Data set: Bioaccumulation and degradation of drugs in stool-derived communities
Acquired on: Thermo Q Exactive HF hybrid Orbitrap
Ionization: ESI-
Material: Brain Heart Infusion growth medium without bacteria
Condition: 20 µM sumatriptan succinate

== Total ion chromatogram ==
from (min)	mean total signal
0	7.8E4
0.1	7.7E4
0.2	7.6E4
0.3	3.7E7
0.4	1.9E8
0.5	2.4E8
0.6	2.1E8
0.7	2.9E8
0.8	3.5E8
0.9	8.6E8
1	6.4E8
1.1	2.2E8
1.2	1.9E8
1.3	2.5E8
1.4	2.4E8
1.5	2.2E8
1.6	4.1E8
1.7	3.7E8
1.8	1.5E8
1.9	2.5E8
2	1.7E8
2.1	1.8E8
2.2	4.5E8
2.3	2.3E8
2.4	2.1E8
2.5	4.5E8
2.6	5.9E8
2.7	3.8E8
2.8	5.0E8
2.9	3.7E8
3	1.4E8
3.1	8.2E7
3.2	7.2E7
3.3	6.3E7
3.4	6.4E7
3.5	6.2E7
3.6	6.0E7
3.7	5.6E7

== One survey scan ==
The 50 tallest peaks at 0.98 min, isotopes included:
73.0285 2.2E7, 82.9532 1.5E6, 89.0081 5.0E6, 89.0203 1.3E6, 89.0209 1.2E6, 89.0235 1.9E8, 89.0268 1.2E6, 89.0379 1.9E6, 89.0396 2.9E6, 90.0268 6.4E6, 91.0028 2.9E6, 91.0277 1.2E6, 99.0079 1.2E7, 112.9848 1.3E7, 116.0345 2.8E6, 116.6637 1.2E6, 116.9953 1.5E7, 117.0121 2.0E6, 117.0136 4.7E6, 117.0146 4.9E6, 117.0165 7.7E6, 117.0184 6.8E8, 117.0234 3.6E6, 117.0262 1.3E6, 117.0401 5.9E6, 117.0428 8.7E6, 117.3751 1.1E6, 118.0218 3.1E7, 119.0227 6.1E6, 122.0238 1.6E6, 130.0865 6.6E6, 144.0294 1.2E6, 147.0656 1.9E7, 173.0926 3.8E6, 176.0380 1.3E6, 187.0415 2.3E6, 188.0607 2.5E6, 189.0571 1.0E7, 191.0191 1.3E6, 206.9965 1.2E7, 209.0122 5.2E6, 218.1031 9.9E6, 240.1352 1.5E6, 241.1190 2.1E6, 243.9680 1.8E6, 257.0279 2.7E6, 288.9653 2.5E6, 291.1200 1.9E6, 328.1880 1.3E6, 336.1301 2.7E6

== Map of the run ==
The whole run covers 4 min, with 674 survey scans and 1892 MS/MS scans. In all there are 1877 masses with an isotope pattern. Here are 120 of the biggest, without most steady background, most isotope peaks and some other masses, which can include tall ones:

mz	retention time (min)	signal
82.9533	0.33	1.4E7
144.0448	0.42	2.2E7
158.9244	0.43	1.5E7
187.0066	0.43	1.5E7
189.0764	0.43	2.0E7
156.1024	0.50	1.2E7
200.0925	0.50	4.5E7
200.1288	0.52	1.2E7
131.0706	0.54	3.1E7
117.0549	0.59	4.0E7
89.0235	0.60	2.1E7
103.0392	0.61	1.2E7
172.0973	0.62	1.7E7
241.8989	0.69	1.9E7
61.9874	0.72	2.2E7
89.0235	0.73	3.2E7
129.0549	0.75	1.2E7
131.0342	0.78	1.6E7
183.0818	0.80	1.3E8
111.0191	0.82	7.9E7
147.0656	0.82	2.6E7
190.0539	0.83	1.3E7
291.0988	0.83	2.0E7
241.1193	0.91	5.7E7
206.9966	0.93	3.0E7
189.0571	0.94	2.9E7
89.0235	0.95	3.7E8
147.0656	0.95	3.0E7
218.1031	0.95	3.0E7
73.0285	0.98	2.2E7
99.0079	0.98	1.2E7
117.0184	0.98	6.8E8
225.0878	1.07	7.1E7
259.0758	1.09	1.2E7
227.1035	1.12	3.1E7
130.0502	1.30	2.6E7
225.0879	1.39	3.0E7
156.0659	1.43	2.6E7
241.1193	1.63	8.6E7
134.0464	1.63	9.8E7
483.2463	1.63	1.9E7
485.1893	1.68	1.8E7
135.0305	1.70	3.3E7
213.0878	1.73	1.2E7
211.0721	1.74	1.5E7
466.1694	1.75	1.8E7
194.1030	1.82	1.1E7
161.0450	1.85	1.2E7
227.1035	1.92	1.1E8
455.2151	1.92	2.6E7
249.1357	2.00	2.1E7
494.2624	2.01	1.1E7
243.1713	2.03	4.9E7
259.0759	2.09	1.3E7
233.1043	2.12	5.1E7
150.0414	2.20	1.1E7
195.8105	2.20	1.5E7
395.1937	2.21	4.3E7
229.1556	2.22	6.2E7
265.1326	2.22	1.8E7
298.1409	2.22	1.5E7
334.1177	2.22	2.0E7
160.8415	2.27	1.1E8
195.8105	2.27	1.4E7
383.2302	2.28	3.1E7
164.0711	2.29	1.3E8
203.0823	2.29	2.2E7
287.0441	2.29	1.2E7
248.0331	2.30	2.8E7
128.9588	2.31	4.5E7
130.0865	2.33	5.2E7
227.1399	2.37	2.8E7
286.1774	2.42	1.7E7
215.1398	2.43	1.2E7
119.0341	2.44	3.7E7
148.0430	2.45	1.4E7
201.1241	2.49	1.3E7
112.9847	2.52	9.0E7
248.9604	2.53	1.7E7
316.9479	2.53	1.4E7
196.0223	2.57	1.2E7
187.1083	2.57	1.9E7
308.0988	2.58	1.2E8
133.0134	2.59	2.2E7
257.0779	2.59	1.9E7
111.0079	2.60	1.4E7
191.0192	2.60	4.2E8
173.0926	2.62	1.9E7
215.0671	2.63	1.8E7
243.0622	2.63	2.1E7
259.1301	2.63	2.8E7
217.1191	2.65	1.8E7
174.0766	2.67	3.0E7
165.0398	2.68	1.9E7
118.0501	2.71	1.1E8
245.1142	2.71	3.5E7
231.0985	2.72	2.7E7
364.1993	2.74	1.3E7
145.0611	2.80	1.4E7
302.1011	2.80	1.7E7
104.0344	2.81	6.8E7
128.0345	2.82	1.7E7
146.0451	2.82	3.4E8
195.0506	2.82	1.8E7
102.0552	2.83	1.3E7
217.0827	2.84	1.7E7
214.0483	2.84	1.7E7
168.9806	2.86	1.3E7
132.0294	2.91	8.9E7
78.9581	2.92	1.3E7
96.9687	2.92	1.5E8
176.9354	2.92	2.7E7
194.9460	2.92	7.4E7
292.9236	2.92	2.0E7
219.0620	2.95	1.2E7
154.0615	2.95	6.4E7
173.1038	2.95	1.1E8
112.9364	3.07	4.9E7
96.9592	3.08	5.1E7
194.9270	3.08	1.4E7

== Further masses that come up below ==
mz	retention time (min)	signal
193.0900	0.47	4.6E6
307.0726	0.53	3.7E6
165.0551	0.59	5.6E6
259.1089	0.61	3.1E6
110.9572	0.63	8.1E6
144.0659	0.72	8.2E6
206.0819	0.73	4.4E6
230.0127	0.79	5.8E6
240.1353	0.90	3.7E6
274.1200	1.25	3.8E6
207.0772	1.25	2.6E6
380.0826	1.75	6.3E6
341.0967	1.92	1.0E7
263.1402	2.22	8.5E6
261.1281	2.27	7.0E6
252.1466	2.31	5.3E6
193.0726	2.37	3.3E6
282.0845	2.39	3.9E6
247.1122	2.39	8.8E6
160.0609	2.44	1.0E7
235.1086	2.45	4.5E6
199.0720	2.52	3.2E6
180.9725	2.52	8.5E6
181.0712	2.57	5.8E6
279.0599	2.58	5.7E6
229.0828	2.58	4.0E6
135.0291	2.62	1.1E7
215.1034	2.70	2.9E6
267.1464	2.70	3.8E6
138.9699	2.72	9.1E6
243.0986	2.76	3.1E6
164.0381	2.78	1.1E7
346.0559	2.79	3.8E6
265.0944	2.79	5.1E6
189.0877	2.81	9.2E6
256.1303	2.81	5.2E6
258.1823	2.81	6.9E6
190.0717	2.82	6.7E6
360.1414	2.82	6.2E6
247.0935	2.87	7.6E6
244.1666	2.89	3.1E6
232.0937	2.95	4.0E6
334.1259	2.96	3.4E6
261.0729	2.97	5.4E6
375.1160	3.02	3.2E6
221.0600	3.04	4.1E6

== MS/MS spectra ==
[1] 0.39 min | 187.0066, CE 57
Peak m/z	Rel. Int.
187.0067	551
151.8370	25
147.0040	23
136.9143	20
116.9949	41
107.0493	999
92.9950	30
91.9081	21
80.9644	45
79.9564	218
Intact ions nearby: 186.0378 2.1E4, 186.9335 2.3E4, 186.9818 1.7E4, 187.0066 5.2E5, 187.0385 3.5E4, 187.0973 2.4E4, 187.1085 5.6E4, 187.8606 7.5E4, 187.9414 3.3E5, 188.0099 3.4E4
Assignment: Losses from the precursor: SO3 to 107.0493. Fragments: 107.0493 C7H7O-, 80.9644 HO3S-. [M-H]- of C7H8O4S, probably p-Cresol sulfate, Cc1ccc(OS(=O)(=O)O)cc1. Class: Organic sulfuric acids and derivatives.
Structure candidates for C7H8O4S [M-H]-, most likely first:
73% p-Cresol sulfate, Cc1ccc(OS(=O)(=O)O)cc1
5% o-cresol sulfate, Cc1ccccc1OS(=O)(=O)O
22% none of these

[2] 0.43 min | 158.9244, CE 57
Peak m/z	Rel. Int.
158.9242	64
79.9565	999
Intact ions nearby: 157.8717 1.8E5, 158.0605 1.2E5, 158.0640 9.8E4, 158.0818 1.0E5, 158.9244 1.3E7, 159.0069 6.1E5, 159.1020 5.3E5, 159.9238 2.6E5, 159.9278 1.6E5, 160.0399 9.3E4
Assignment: [M-H]- of CH4O3S3, probably (sulfodisulfanyl)methane, CSSS(=O)(=O)O.
Structure candidates for CH4O3S3 [M-H]-, most likely first:
78% (sulfodisulfanyl)methane, CSSS(=O)(=O)O
22% none of these

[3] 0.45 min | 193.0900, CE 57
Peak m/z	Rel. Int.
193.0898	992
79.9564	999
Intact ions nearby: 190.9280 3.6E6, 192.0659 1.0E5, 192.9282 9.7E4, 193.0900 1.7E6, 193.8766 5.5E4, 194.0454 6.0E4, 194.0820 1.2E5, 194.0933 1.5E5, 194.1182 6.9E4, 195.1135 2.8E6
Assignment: Tentatively octane-1-sulfonic acid, CCCCCCCCS(=O)(=O)O (C8H18O3S, [M-H]-). Class: Organic sulfonic acids and derivatives.
Structure candidates for C8H18O3S [M-H]-, most likely first:
69% octane-1-sulfonic acid, CCCCCCCCS(=O)(=O)O
31% none of these

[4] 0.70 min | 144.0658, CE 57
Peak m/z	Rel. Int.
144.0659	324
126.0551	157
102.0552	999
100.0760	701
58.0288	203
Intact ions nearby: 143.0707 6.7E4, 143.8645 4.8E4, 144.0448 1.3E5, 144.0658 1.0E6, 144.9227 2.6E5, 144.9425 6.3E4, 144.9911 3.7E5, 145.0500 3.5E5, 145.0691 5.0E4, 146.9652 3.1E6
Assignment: Losses from the precursor: H2O to 126.0551, C2H2O to 102.0552, CO2 to 100.0760. Fragments: 126.0551 C6H8NO2-, 102.0552 C4H8NO2-, 100.0760 C5H10NO-, 58.0288 C2H4NO-. [M-H]- of C6H11NO3, probably 4-acetamidobutanoate, CC(=O)NCCCC(=O)O. Class: Carboxylic acids and derivatives.
Structure candidates for C6H11NO3 [M-H]-, most likely first:
89% 4-acetamidobutanoate, CC(=O)NCCCC(=O)O
11% none of these

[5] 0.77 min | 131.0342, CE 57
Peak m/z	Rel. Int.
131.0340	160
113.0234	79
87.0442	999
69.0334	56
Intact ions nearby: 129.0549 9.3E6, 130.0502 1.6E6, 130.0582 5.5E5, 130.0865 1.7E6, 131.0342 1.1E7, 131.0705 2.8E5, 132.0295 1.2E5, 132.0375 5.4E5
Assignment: Losses from the precursor: CO2 to 87.0442. Fragment formulas: 113.0234 C5H5O3-, 87.0442 C4H7O2-, 69.0334 C4H5O-. Tentatively Glutaric acid, O=C(O)CCCC(=O)O (C5H8O4, [M-H]-).
Structure candidates for C5H8O4 [M-H]-, most likely first:
65% Glutaric acid, O=C(O)CCCC(=O)O
4% Methylsuccinic acid, CC(CC(=O)O)C(=O)O
3% 2-hydroxy-2-methyl-3-oxobutanoic acid, CC(=O)C(C)(O)C(=O)O
28% none of these

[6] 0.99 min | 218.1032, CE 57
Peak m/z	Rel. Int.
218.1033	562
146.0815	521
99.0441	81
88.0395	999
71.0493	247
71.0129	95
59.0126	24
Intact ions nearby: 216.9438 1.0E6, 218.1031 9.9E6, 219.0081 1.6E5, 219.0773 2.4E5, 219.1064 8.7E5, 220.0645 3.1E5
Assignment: Marker ions: 59.0126 acetate or sugar cross-ring ion. Neutral formula C9H17NO5 ([M-H]-); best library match pantothenic acid, SMILES CC(C)(CO)C(O)C(=O)NCCC(=O)O. Belongs to Organic oxygen compounds > Organooxygen compounds.

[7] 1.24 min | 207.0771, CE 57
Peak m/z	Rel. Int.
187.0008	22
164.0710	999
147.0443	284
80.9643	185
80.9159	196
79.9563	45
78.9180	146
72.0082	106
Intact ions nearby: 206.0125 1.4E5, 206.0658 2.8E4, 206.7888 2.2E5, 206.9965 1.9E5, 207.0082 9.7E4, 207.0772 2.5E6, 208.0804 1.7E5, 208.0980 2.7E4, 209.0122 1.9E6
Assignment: Losses from the precursor: HNCO to 164.0710. Assigned product ions: 164.0710 C9H10NO2-, 147.0443 C9H7O2-, 72.0082 C2H2NO2-. [M-H]- of C10H12N2O3, probably N-carbamoylphenylalanine, NC(=O)NC(Cc1ccccc1)C(=O)O. Class: Carboxylic acids and derivatives.
Structure candidates for C10H12N2O3 [M-H]-, most likely first:
77% N-carbamoylphenylalanine, NC(=O)NC(Cc1ccccc1)C(=O)O
23% none of these

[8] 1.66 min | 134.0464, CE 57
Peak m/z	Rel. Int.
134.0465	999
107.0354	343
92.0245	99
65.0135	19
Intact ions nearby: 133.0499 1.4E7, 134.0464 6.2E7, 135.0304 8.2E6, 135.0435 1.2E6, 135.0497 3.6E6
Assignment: Losses from the precursor: HCN to 107.0354. Tentatively Adenine, Nc1nc[nH]c2ncnc1-2 (C5H5N5, [M-H]-). This scan alone may not settle the call.
Structure candidates for C5H5N5 [M-H]-, most likely first:
61% Adenine, Nc1nc[nH]c2ncnc1-2
39% none of these

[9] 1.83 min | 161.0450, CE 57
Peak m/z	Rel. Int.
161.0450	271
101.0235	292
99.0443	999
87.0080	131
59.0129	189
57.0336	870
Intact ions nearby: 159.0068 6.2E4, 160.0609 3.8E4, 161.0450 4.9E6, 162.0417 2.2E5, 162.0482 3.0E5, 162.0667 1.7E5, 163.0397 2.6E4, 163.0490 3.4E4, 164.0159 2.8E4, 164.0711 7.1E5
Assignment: Assigned ions: 101.0235 C4H5O3-, 99.0443 C5H7O2-, 59.0129 C2H3O2-, 57.0336 C3H5O-. [M-H]-, C6H10O5, CC(O)(CC(=O)O)CC(=O)O, Meglutol [level 2]. Class: Fatty Acyls.

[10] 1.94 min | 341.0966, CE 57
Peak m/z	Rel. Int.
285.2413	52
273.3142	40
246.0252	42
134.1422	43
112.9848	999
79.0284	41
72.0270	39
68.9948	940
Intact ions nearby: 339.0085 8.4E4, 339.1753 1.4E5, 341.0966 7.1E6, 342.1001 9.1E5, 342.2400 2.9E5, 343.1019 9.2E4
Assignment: [M+CF3COO]- of C10H16N2O4; a weak lead is Pyroglutamylvaline, CC(C)C(NC(=O)C1CCC(=O)N1)C(=O)O or something close to it. Class: Carboxylic acids and derivatives. Another ion of the same compound would help confirm this.

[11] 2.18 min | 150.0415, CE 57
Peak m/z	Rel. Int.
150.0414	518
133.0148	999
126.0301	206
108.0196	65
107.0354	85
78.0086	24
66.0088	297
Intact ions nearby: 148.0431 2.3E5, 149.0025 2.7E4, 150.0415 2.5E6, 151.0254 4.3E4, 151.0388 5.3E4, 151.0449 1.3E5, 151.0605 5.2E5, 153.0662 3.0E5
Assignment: Fragments: 108.0196 C4H2N3O-, 107.0354 C4H3N4-. Putatively guanine (C5H5N5O, [M-H]-): c1(O)nc(=N)[nH]c2[nH]cnc12. Compound class: Imidazopyrimidines.

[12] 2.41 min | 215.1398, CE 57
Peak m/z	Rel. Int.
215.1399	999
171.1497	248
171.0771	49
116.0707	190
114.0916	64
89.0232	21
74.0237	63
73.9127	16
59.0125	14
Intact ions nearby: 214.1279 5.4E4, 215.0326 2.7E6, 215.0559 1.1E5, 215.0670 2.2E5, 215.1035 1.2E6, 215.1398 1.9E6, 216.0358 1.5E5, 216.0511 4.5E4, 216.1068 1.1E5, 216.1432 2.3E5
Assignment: Losses from the precursor: CO2 to 171.1497. Fragment formulas: 171.1497 C9H19N2O-, 171.0771 C7H11N2O3-, 116.0707 C5H10NO2-, 114.0916 C6H12NO-, 89.0232 C3H5O3-, 74.0237 C2H4NO2-. [M-H]- of C10H20N2O3; a weak lead is Valylvaline, CC(C)C(N)C(=O)NC(C(=O)O)C(C)C or something close to it. Class: Carboxylic acids and derivatives. The spectrum may be mixed.

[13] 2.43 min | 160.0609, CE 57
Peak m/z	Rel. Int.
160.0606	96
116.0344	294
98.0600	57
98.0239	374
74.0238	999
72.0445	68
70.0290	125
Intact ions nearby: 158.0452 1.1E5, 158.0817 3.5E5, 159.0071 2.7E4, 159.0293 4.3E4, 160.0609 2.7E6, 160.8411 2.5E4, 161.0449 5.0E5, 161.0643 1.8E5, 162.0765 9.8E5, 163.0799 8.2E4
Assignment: Peaks explained: 98.0239 C4H4NO2-, 74.0238 C2H4NO2-. [M-H]- of C6H11NO4; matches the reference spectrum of CC(=O)NC(C(=O)O)C(C)O.

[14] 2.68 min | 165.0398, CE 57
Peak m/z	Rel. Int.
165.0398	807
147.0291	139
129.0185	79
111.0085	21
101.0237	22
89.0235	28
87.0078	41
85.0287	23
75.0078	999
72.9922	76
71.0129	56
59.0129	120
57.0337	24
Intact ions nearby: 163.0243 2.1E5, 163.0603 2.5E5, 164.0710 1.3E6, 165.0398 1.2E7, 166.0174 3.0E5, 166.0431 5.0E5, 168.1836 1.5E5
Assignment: Losses from the precursor: H2O to 147.0291. Fragment formulas: 147.0291 C5H7O5-, 129.0185 C5H5O4-, 75.0078 C2H3O3-, 59.0129 C2H3O2-. [M-H]- of C5H10O6, probably Xylonic acid, O=C(O)C(O)C(O)C(O)CO. Class: Organooxygen compounds.
Structure candidates for C5H10O6 [M-H]-, most likely first:
78% Xylonic acid, O=C(O)C(O)C(O)C(O)CO
22% none of these

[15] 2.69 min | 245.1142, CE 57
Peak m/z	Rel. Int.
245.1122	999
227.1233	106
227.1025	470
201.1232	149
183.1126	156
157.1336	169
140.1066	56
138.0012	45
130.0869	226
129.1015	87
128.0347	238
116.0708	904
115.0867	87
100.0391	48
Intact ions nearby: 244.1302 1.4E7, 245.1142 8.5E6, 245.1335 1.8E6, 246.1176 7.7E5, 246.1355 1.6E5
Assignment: The precursor loses H2O (water) to 227.1025, C5H7NO3 (pyroglutamic acid) to 116.0708. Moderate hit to Val-Glu, CC(C)C(N)C(=O)NC(CCC(=O)O)C(=O)O; C10H18N2O5 as [M-H]-. The formula is firmer than the structure. Class: Organic acids and derivatives / Carboxylic acids and derivatives.

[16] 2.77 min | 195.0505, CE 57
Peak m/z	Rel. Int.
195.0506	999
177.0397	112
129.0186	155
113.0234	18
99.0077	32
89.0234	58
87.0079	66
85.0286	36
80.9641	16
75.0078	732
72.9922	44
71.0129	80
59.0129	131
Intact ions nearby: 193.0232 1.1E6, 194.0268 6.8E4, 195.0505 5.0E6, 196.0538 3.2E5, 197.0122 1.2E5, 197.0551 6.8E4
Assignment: Losses: H2O (water) to 177.0397. Marker ions: 59.0129 acetate or sugar cross-ring ion. Formula C6H12O7, ion [M-H]-. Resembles Gluconic acid (O=C(O)C(O)C(O)C(O)C(O)CO) but not peak for peak; possibly an isomer. Compound class: Organooxygen compounds.

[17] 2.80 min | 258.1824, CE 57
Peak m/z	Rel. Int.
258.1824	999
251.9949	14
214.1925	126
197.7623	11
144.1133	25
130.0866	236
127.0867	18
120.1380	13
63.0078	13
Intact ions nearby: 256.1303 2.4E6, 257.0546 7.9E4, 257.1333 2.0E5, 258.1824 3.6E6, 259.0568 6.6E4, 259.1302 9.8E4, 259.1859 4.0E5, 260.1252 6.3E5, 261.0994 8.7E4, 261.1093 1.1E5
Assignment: Losses from the precursor: CO2 to 214.1925. Fragment formulas: 214.1925 C11H24N3O-, 144.1133 C6H14N3O-, 130.0866 C6H12NO2-, 127.0867 C6H11N2O-. [M-H]- of C12H25N3O3; probably H-Lys-Leu-OH, CC(C)CC(NC(=O)C(N)CCCCN)C(=O)O or a near isomer. Class: Carboxylic acids and derivatives.
Structure candidates for C12H25N3O3 [M-H]-, most likely first:
37% H-Lys-Leu-OH, CC(C)CC(NC(=O)C(N)CCCCN)C(=O)O
14% Lysyl-Isoleucine, CCC(C)C(NC(=O)C(N)CCCCN)C(=O)O
49% none of these

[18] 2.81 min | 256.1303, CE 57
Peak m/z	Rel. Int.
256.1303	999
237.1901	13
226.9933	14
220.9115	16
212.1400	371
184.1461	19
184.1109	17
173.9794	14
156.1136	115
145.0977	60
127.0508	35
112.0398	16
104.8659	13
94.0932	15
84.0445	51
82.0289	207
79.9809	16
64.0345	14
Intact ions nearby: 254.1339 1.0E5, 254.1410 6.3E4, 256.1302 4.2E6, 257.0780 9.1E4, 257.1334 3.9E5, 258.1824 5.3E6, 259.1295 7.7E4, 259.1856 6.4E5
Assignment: Losses from the precursor: CO2 to 212.1400. Fragments: 212.1400 C10H18N3O2-, 156.1136 C7H14N3O-, 82.0289 C4H4NO-. [M-H]- of C11H19N3O4; a weak lead is PyroGlu-Lys, NCCCCC(NC(=O)C1CCC(=O)N1)C(=O)O or something close to it. Class: Carboxylic acids and derivatives.

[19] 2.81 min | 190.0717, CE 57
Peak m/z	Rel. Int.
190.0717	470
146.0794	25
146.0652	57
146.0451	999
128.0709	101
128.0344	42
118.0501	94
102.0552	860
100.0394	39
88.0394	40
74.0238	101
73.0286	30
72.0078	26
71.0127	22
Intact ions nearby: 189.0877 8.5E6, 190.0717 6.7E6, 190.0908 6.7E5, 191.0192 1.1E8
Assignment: Fragment formulas: 146.0451 C5H8NO4-, 128.0709 C6H10NO2-, 128.0344 C5H6NO3-, 118.0501 C4H8NO3-, 102.0552 C4H8NO2-, 74.0238 C2H4NO2-. Tentatively N-lactoylthreonine, CC(O)C(=O)NC(C(=O)O)C(C)O (C7H13NO5, [M-H]-). Class: Carboxylic acids and derivatives.
Structure candidates for C7H13NO5 [M-H]-, most likely first:
64% N-lactoylthreonine, CC(O)C(=O)NC(C(=O)O)C(C)O
36% none of these

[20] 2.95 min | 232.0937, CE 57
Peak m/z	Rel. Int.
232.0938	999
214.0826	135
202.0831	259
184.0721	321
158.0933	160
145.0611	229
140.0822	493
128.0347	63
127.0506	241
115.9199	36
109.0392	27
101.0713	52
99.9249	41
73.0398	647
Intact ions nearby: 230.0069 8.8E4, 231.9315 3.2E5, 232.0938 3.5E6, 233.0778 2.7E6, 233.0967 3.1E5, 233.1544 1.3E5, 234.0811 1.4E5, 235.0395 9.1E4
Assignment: Losses from the precursor: H2O to 214.0826, CH2O to 202.0831, C2H2O3 to 158.0933. Fragment formulas: 184.0721 C7H10N3O3-, 140.0822 C6H10N3O-, 73.0398 C2H5N2O-. [M-H]- of C8H15N3O5; a weak lead is Ser-Gln, NC(=O)CCC(NC(=O)C(N)CO)C(=O)O or something close to it. Class: Carboxylic acids and derivatives.

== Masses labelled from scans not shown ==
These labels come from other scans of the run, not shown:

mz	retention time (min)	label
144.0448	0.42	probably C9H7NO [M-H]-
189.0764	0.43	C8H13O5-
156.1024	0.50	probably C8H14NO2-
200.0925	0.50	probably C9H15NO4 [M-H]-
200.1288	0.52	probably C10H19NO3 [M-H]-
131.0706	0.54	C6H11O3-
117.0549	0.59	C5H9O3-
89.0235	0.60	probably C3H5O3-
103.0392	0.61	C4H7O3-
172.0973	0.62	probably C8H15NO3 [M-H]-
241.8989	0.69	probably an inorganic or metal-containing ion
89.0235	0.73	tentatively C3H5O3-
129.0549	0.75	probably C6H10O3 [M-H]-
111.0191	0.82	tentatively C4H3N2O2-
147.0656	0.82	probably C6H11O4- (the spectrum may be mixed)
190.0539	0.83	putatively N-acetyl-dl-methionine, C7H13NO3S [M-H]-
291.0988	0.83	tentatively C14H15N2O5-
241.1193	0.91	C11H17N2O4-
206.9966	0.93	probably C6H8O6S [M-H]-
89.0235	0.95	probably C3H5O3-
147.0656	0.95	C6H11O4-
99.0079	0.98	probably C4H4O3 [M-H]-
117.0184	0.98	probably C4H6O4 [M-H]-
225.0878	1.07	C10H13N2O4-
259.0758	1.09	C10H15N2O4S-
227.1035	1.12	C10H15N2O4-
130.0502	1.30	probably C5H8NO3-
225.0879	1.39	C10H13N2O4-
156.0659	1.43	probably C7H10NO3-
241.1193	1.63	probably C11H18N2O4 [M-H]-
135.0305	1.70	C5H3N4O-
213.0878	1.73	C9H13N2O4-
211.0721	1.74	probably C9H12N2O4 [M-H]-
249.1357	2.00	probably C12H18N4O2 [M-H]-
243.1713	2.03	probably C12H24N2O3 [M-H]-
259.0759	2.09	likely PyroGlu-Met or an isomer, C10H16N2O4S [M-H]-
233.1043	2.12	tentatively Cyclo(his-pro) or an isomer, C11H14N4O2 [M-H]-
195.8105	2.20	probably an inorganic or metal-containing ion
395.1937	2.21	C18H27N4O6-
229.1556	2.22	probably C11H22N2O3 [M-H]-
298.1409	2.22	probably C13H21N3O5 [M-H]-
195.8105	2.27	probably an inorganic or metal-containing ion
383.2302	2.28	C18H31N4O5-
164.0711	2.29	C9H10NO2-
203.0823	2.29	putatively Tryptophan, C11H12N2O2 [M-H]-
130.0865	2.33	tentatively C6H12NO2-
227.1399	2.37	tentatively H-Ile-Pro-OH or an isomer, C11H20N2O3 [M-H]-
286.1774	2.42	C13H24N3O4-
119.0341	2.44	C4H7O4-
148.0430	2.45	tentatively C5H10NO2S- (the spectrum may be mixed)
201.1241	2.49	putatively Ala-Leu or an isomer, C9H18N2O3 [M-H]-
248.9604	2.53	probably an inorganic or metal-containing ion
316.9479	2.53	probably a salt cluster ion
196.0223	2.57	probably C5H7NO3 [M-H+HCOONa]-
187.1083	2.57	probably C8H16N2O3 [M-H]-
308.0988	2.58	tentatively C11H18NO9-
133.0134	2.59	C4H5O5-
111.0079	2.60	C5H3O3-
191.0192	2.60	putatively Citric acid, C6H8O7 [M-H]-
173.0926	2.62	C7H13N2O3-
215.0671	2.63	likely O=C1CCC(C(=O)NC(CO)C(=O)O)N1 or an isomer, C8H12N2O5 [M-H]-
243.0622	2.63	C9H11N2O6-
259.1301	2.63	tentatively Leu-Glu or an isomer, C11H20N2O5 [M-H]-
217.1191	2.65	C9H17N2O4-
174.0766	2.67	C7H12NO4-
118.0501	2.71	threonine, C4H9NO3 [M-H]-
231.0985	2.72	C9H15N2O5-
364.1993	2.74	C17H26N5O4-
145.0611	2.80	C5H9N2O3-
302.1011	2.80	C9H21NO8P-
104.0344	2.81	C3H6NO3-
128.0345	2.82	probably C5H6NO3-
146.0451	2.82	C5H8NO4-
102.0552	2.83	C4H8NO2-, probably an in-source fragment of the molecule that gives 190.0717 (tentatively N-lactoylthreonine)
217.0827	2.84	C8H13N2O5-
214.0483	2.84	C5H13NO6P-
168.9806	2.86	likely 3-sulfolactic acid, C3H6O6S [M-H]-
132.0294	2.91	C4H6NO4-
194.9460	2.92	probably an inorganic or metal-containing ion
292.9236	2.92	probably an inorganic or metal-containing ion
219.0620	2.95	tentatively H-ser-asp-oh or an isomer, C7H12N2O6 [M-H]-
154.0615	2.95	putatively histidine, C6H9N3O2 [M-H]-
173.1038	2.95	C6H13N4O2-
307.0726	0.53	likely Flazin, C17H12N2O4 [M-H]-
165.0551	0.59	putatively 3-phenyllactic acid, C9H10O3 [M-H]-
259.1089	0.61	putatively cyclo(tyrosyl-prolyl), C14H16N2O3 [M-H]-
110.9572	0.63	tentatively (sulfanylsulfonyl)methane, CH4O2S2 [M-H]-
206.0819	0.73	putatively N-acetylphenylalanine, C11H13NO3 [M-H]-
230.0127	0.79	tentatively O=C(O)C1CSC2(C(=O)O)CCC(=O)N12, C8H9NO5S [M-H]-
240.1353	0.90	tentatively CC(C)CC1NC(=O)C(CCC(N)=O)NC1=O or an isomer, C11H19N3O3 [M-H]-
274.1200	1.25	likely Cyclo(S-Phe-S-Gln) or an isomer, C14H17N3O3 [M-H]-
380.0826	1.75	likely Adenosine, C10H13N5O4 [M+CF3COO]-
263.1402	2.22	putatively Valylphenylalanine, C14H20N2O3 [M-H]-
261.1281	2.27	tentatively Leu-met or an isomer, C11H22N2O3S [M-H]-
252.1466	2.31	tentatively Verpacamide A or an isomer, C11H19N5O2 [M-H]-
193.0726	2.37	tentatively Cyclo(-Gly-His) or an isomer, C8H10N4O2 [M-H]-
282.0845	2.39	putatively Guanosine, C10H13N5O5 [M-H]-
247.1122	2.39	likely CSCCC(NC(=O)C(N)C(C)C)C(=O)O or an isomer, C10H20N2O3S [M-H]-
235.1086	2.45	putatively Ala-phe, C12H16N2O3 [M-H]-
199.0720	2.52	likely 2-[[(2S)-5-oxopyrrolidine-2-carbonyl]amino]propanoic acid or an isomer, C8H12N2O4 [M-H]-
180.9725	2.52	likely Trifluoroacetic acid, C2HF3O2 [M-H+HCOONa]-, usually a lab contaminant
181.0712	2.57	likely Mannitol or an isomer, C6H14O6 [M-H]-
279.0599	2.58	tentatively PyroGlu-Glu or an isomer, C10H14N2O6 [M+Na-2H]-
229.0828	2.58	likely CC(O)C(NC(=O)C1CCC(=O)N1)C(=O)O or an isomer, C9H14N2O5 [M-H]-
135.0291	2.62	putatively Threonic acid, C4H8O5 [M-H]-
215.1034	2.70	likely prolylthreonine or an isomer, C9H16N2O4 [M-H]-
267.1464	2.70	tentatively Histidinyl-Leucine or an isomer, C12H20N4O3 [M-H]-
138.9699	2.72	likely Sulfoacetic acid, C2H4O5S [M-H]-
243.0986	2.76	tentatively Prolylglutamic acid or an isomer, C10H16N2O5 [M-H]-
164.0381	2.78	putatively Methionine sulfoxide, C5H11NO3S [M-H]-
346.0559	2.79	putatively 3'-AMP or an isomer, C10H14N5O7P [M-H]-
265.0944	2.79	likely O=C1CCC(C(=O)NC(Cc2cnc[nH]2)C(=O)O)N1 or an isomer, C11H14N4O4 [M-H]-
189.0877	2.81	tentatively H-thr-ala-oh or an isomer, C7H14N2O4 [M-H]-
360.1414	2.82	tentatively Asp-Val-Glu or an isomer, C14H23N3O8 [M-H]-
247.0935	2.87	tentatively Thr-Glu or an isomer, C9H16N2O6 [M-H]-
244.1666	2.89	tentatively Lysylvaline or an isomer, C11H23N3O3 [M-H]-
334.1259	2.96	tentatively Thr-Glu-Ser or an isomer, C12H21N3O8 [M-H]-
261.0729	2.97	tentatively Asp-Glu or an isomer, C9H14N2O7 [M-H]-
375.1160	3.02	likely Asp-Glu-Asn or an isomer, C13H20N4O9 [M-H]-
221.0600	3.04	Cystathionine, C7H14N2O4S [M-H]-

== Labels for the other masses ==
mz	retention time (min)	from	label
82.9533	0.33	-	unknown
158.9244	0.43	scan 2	likely (sulfodisulfanyl)methane, CH4O3S3 [M-H]-
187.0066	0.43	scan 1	likely p-Cresol sulfate, C7H8O4S [M-H]-
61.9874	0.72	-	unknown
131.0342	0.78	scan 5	tentatively Glutaric acid, C5H8O4 [M-H]-
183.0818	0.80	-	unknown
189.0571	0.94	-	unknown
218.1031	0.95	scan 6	putatively pantothenic acid, C9H17NO5 [M-H]-
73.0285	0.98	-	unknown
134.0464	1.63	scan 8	tentatively Adenine, C5H5N5 [M-H]-
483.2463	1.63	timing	probably [2M-H]- of the molecule that gives 241.1193 (C11H18N2O4)
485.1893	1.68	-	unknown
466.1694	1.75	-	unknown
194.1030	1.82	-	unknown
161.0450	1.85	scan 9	putatively Meglutol, C6H10O5 [M-H]-
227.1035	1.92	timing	probably [M-H]- of the molecule that gives 341.0967 (tentatively Pyroglutamylvaline or an isomer)
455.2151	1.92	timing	probably [2M-H]- of the molecule that gives 341.0967 (tentatively Pyroglutamylvaline or an isomer)
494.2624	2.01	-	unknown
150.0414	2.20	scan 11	putatively guanine, C5H5N5O [M-H]-
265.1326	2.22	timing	probably [M+Cl]- of the molecule that gives 229.1556 (C11H22N2O3)
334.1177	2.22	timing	probably [M+Cl]- of the molecule that gives 298.1409 (C13H21N3O5)
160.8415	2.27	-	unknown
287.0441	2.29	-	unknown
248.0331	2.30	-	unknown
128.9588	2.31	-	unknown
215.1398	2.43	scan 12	tentatively Valylvaline or an isomer, C10H20N2O3 [M-H]- (the spectrum may be mixed)
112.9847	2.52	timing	probably [M-H]- of the molecule that gives 180.9725 (likely Trifluoroacetic acid), usually a lab contaminant
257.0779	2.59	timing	probably [M-H]- of the molecule that gives 279.0599 (tentatively PyroGlu-Glu or an isomer)
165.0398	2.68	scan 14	likely Xylonic acid, C5H10O6 [M-H]-
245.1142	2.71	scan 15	tentatively Val-Glu or an isomer, C10H18N2O5 [M-H]-
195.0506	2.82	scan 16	tentatively Gluconic acid or an isomer, C6H12O7 [M-H]-
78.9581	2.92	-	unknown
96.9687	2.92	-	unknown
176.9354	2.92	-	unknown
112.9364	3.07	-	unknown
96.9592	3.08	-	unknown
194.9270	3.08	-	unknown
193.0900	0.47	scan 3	tentatively octane-1-sulfonic acid, C8H18O3S [M-H]-, usually a lab contaminant
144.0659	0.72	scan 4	likely 4-acetamidobutanoate, C6H11NO3 [M-H]-
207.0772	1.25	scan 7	likely N-carbamoylphenylalanine, C10H12N2O3 [M-H]-
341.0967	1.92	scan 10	tentatively Pyroglutamylvaline or an isomer, C10H16N2O4 [M+CF3COO]-
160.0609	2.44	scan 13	putatively CC(=O)NC(C(=O)O)C(C)O, C6H11NO4 [M-H]-
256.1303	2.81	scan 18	tentatively PyroGlu-Lys or an isomer, C11H19N3O4 [M-H]-
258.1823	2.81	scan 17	likely H-Lys-Leu-OH or an isomer, C12H25N3O3 [M-H]-
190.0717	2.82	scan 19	tentatively N-lactoylthreonine, C7H13NO5 [M-H]-
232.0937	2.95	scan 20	tentatively Ser-Gln or an isomer, C8H15N3O5 [M-H]-

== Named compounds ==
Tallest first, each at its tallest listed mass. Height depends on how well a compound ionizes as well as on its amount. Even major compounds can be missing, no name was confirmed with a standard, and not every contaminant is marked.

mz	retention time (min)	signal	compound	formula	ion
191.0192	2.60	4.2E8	putatively Citric acid	C6H8O7	[M-H]-
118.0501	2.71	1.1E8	threonine	C4H9NO3	[M-H]-
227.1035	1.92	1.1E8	tentatively Pyroglutamylvaline or an isomer	C10H16N2O4	probably [M-H]-
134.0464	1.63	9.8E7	tentatively Adenine	C5H5N5	[M-H]-
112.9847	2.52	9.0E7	likely Trifluoroacetic acid, usually a lab contaminant	C2HF3O2	probably [M-H]-
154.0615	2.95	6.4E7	putatively histidine	C6H9N3O2	[M-H]-
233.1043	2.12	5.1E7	tentatively Cyclo(his-pro) or an isomer	C11H14N4O2	[M-H]-
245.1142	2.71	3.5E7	tentatively Val-Glu or an isomer	C10H18N2O5	[M-H]-
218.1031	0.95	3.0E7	putatively pantothenic acid	C9H17NO5	[M-H]-
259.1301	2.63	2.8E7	tentatively Leu-Glu or an isomer	C11H20N2O5	[M-H]-
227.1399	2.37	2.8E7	tentatively H-Ile-Pro-OH or an isomer	C11H20N2O3	[M-H]-
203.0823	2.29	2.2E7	putatively Tryptophan	C11H12N2O2	[M-H]-
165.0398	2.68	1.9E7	likely Xylonic acid	C5H10O6	[M-H]-
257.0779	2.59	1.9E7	tentatively PyroGlu-Glu or an isomer	C10H14N2O6	probably [M-H]-
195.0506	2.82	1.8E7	tentatively Gluconic acid or an isomer	C6H12O7	[M-H]-
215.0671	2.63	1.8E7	likely O=C1CCC(C(=O)NC(CO)C(=O)O)N1 or an isomer	C8H12N2O5	[M-H]-
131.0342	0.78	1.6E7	tentatively Glutaric acid	C5H8O4	[M-H]-
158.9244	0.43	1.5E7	likely (sulfodisulfanyl)methane	CH4O3S3	[M-H]-
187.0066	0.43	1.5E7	likely p-Cresol sulfate	C7H8O4S	[M-H]-
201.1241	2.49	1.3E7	putatively Ala-Leu or an isomer	C9H18N2O3	[M-H]-
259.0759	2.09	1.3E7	likely PyroGlu-Met or an isomer	C10H16N2O4S	[M-H]-
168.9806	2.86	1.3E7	likely 3-sulfolactic acid	C3H6O6S	[M-H]-
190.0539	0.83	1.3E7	putatively N-acetyl-dl-methionine	C7H13NO3S	[M-H]-
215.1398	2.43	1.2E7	tentatively Valylvaline or an isomer (the spectrum may be mixed)	C10H20N2O3	[M-H]-
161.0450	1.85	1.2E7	putatively Meglutol	C6H10O5	[M-H]-
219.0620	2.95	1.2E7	tentatively H-ser-asp-oh or an isomer	C7H12N2O6	[M-H]-
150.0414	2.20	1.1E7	putatively guanine	C5H5N5O	[M-H]-
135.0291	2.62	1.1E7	putatively Threonic acid	C4H8O5	[M-H]-
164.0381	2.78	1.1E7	putatively Methionine sulfoxide	C5H11NO3S	[M-H]-
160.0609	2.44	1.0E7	putatively CC(=O)NC(C(=O)O)C(C)O	C6H11NO4	[M-H]-
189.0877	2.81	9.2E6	tentatively H-thr-ala-oh or an isomer	C7H14N2O4	[M-H]-
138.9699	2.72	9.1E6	likely Sulfoacetic acid	C2H4O5S	[M-H]-
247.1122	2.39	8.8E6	likely CSCCC(NC(=O)C(N)C(C)C)C(=O)O or an isomer	C10H20N2O3S	[M-H]-
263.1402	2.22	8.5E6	putatively Valylphenylalanine	C14H20N2O3	[M-H]-
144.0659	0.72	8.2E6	likely 4-acetamidobutanoate	C6H11NO3	[M-H]-
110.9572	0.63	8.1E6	tentatively (sulfanylsulfonyl)methane	CH4O2S2	[M-H]-
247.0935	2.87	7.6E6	tentatively Thr-Glu or an isomer	C9H16N2O6	[M-H]-
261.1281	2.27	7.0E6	tentatively Leu-met or an isomer	C11H22N2O3S	[M-H]-
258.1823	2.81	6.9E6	likely H-Lys-Leu-OH or an isomer	C12H25N3O3	[M-H]-
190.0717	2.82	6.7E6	tentatively N-lactoylthreonine	C7H13NO5	[M-H]-
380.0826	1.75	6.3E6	likely Adenosine	C10H13N5O4	[M+CF3COO]-
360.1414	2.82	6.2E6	tentatively Asp-Val-Glu or an isomer	C14H23N3O8	[M-H]-
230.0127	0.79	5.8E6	tentatively O=C(O)C1CSC2(C(=O)O)CCC(=O)N12	C8H9NO5S	[M-H]-
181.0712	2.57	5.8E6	likely Mannitol or an isomer	C6H14O6	[M-H]-
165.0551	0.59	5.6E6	putatively 3-phenyllactic acid	C9H10O3	[M-H]-
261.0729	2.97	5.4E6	tentatively Asp-Glu or an isomer	C9H14N2O7	[M-H]-
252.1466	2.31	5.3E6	tentatively Verpacamide A or an isomer	C11H19N5O2	[M-H]-
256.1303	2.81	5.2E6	tentatively PyroGlu-Lys or an isomer	C11H19N3O4	[M-H]-
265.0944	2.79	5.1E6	likely O=C1CCC(C(=O)NC(Cc2cnc[nH]2)C(=O)O)N1 or an isomer	C11H14N4O4	[M-H]-
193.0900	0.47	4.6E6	tentatively octane-1-sulfonic acid, usually a lab contaminant	C8H18O3S	[M-H]-
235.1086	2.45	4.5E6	putatively Ala-phe	C12H16N2O3	[M-H]-
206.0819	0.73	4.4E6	putatively N-acetylphenylalanine	C11H13NO3	[M-H]-
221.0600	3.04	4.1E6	Cystathionine	C7H14N2O4S	[M-H]-
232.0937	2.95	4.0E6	tentatively Ser-Gln or an isomer	C8H15N3O5	[M-H]-
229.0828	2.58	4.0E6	likely CC(O)C(NC(=O)C1CCC(=O)N1)C(=O)O or an isomer	C9H14N2O5	[M-H]-
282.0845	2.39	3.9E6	putatively Guanosine	C10H13N5O5	[M-H]-
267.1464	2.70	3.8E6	tentatively Histidinyl-Leucine or an isomer	C12H20N4O3	[M-H]-
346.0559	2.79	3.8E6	putatively 3'-AMP or an isomer	C10H14N5O7P	[M-H]-
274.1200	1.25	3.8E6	likely Cyclo(S-Phe-S-Gln) or an isomer	C14H17N3O3	[M-H]-
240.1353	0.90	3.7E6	tentatively CC(C)CC1NC(=O)C(CCC(N)=O)NC1=O or an isomer	C11H19N3O3	[M-H]-
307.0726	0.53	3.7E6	likely Flazin	C17H12N2O4	[M-H]-
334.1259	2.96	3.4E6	tentatively Thr-Glu-Ser or an isomer	C12H21N3O8	[M-H]-
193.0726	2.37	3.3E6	tentatively Cyclo(-Gly-His) or an isomer	C8H10N4O2	[M-H]-
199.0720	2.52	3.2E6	likely 2-[[(2S)-5-oxopyrrolidine-2-carbonyl]amino]propanoic acid or an isomer	C8H12N2O4	[M-H]-
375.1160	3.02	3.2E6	likely Asp-Glu-Asn or an isomer	C13H20N4O9	[M-H]-
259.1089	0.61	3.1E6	putatively cyclo(tyrosyl-prolyl)	C14H16N2O3	[M-H]-
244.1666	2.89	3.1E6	tentatively Lysylvaline or an isomer	C11H23N3O3	[M-H]-
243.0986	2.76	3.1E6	tentatively Prolylglutamic acid or an isomer	C10H16N2O5	[M-H]-
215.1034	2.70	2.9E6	likely prolylthreonine or an isomer	C9H16N2O4	[M-H]-
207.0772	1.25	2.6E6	likely N-carbamoylphenylalanine	C10H12N2O3	[M-H]-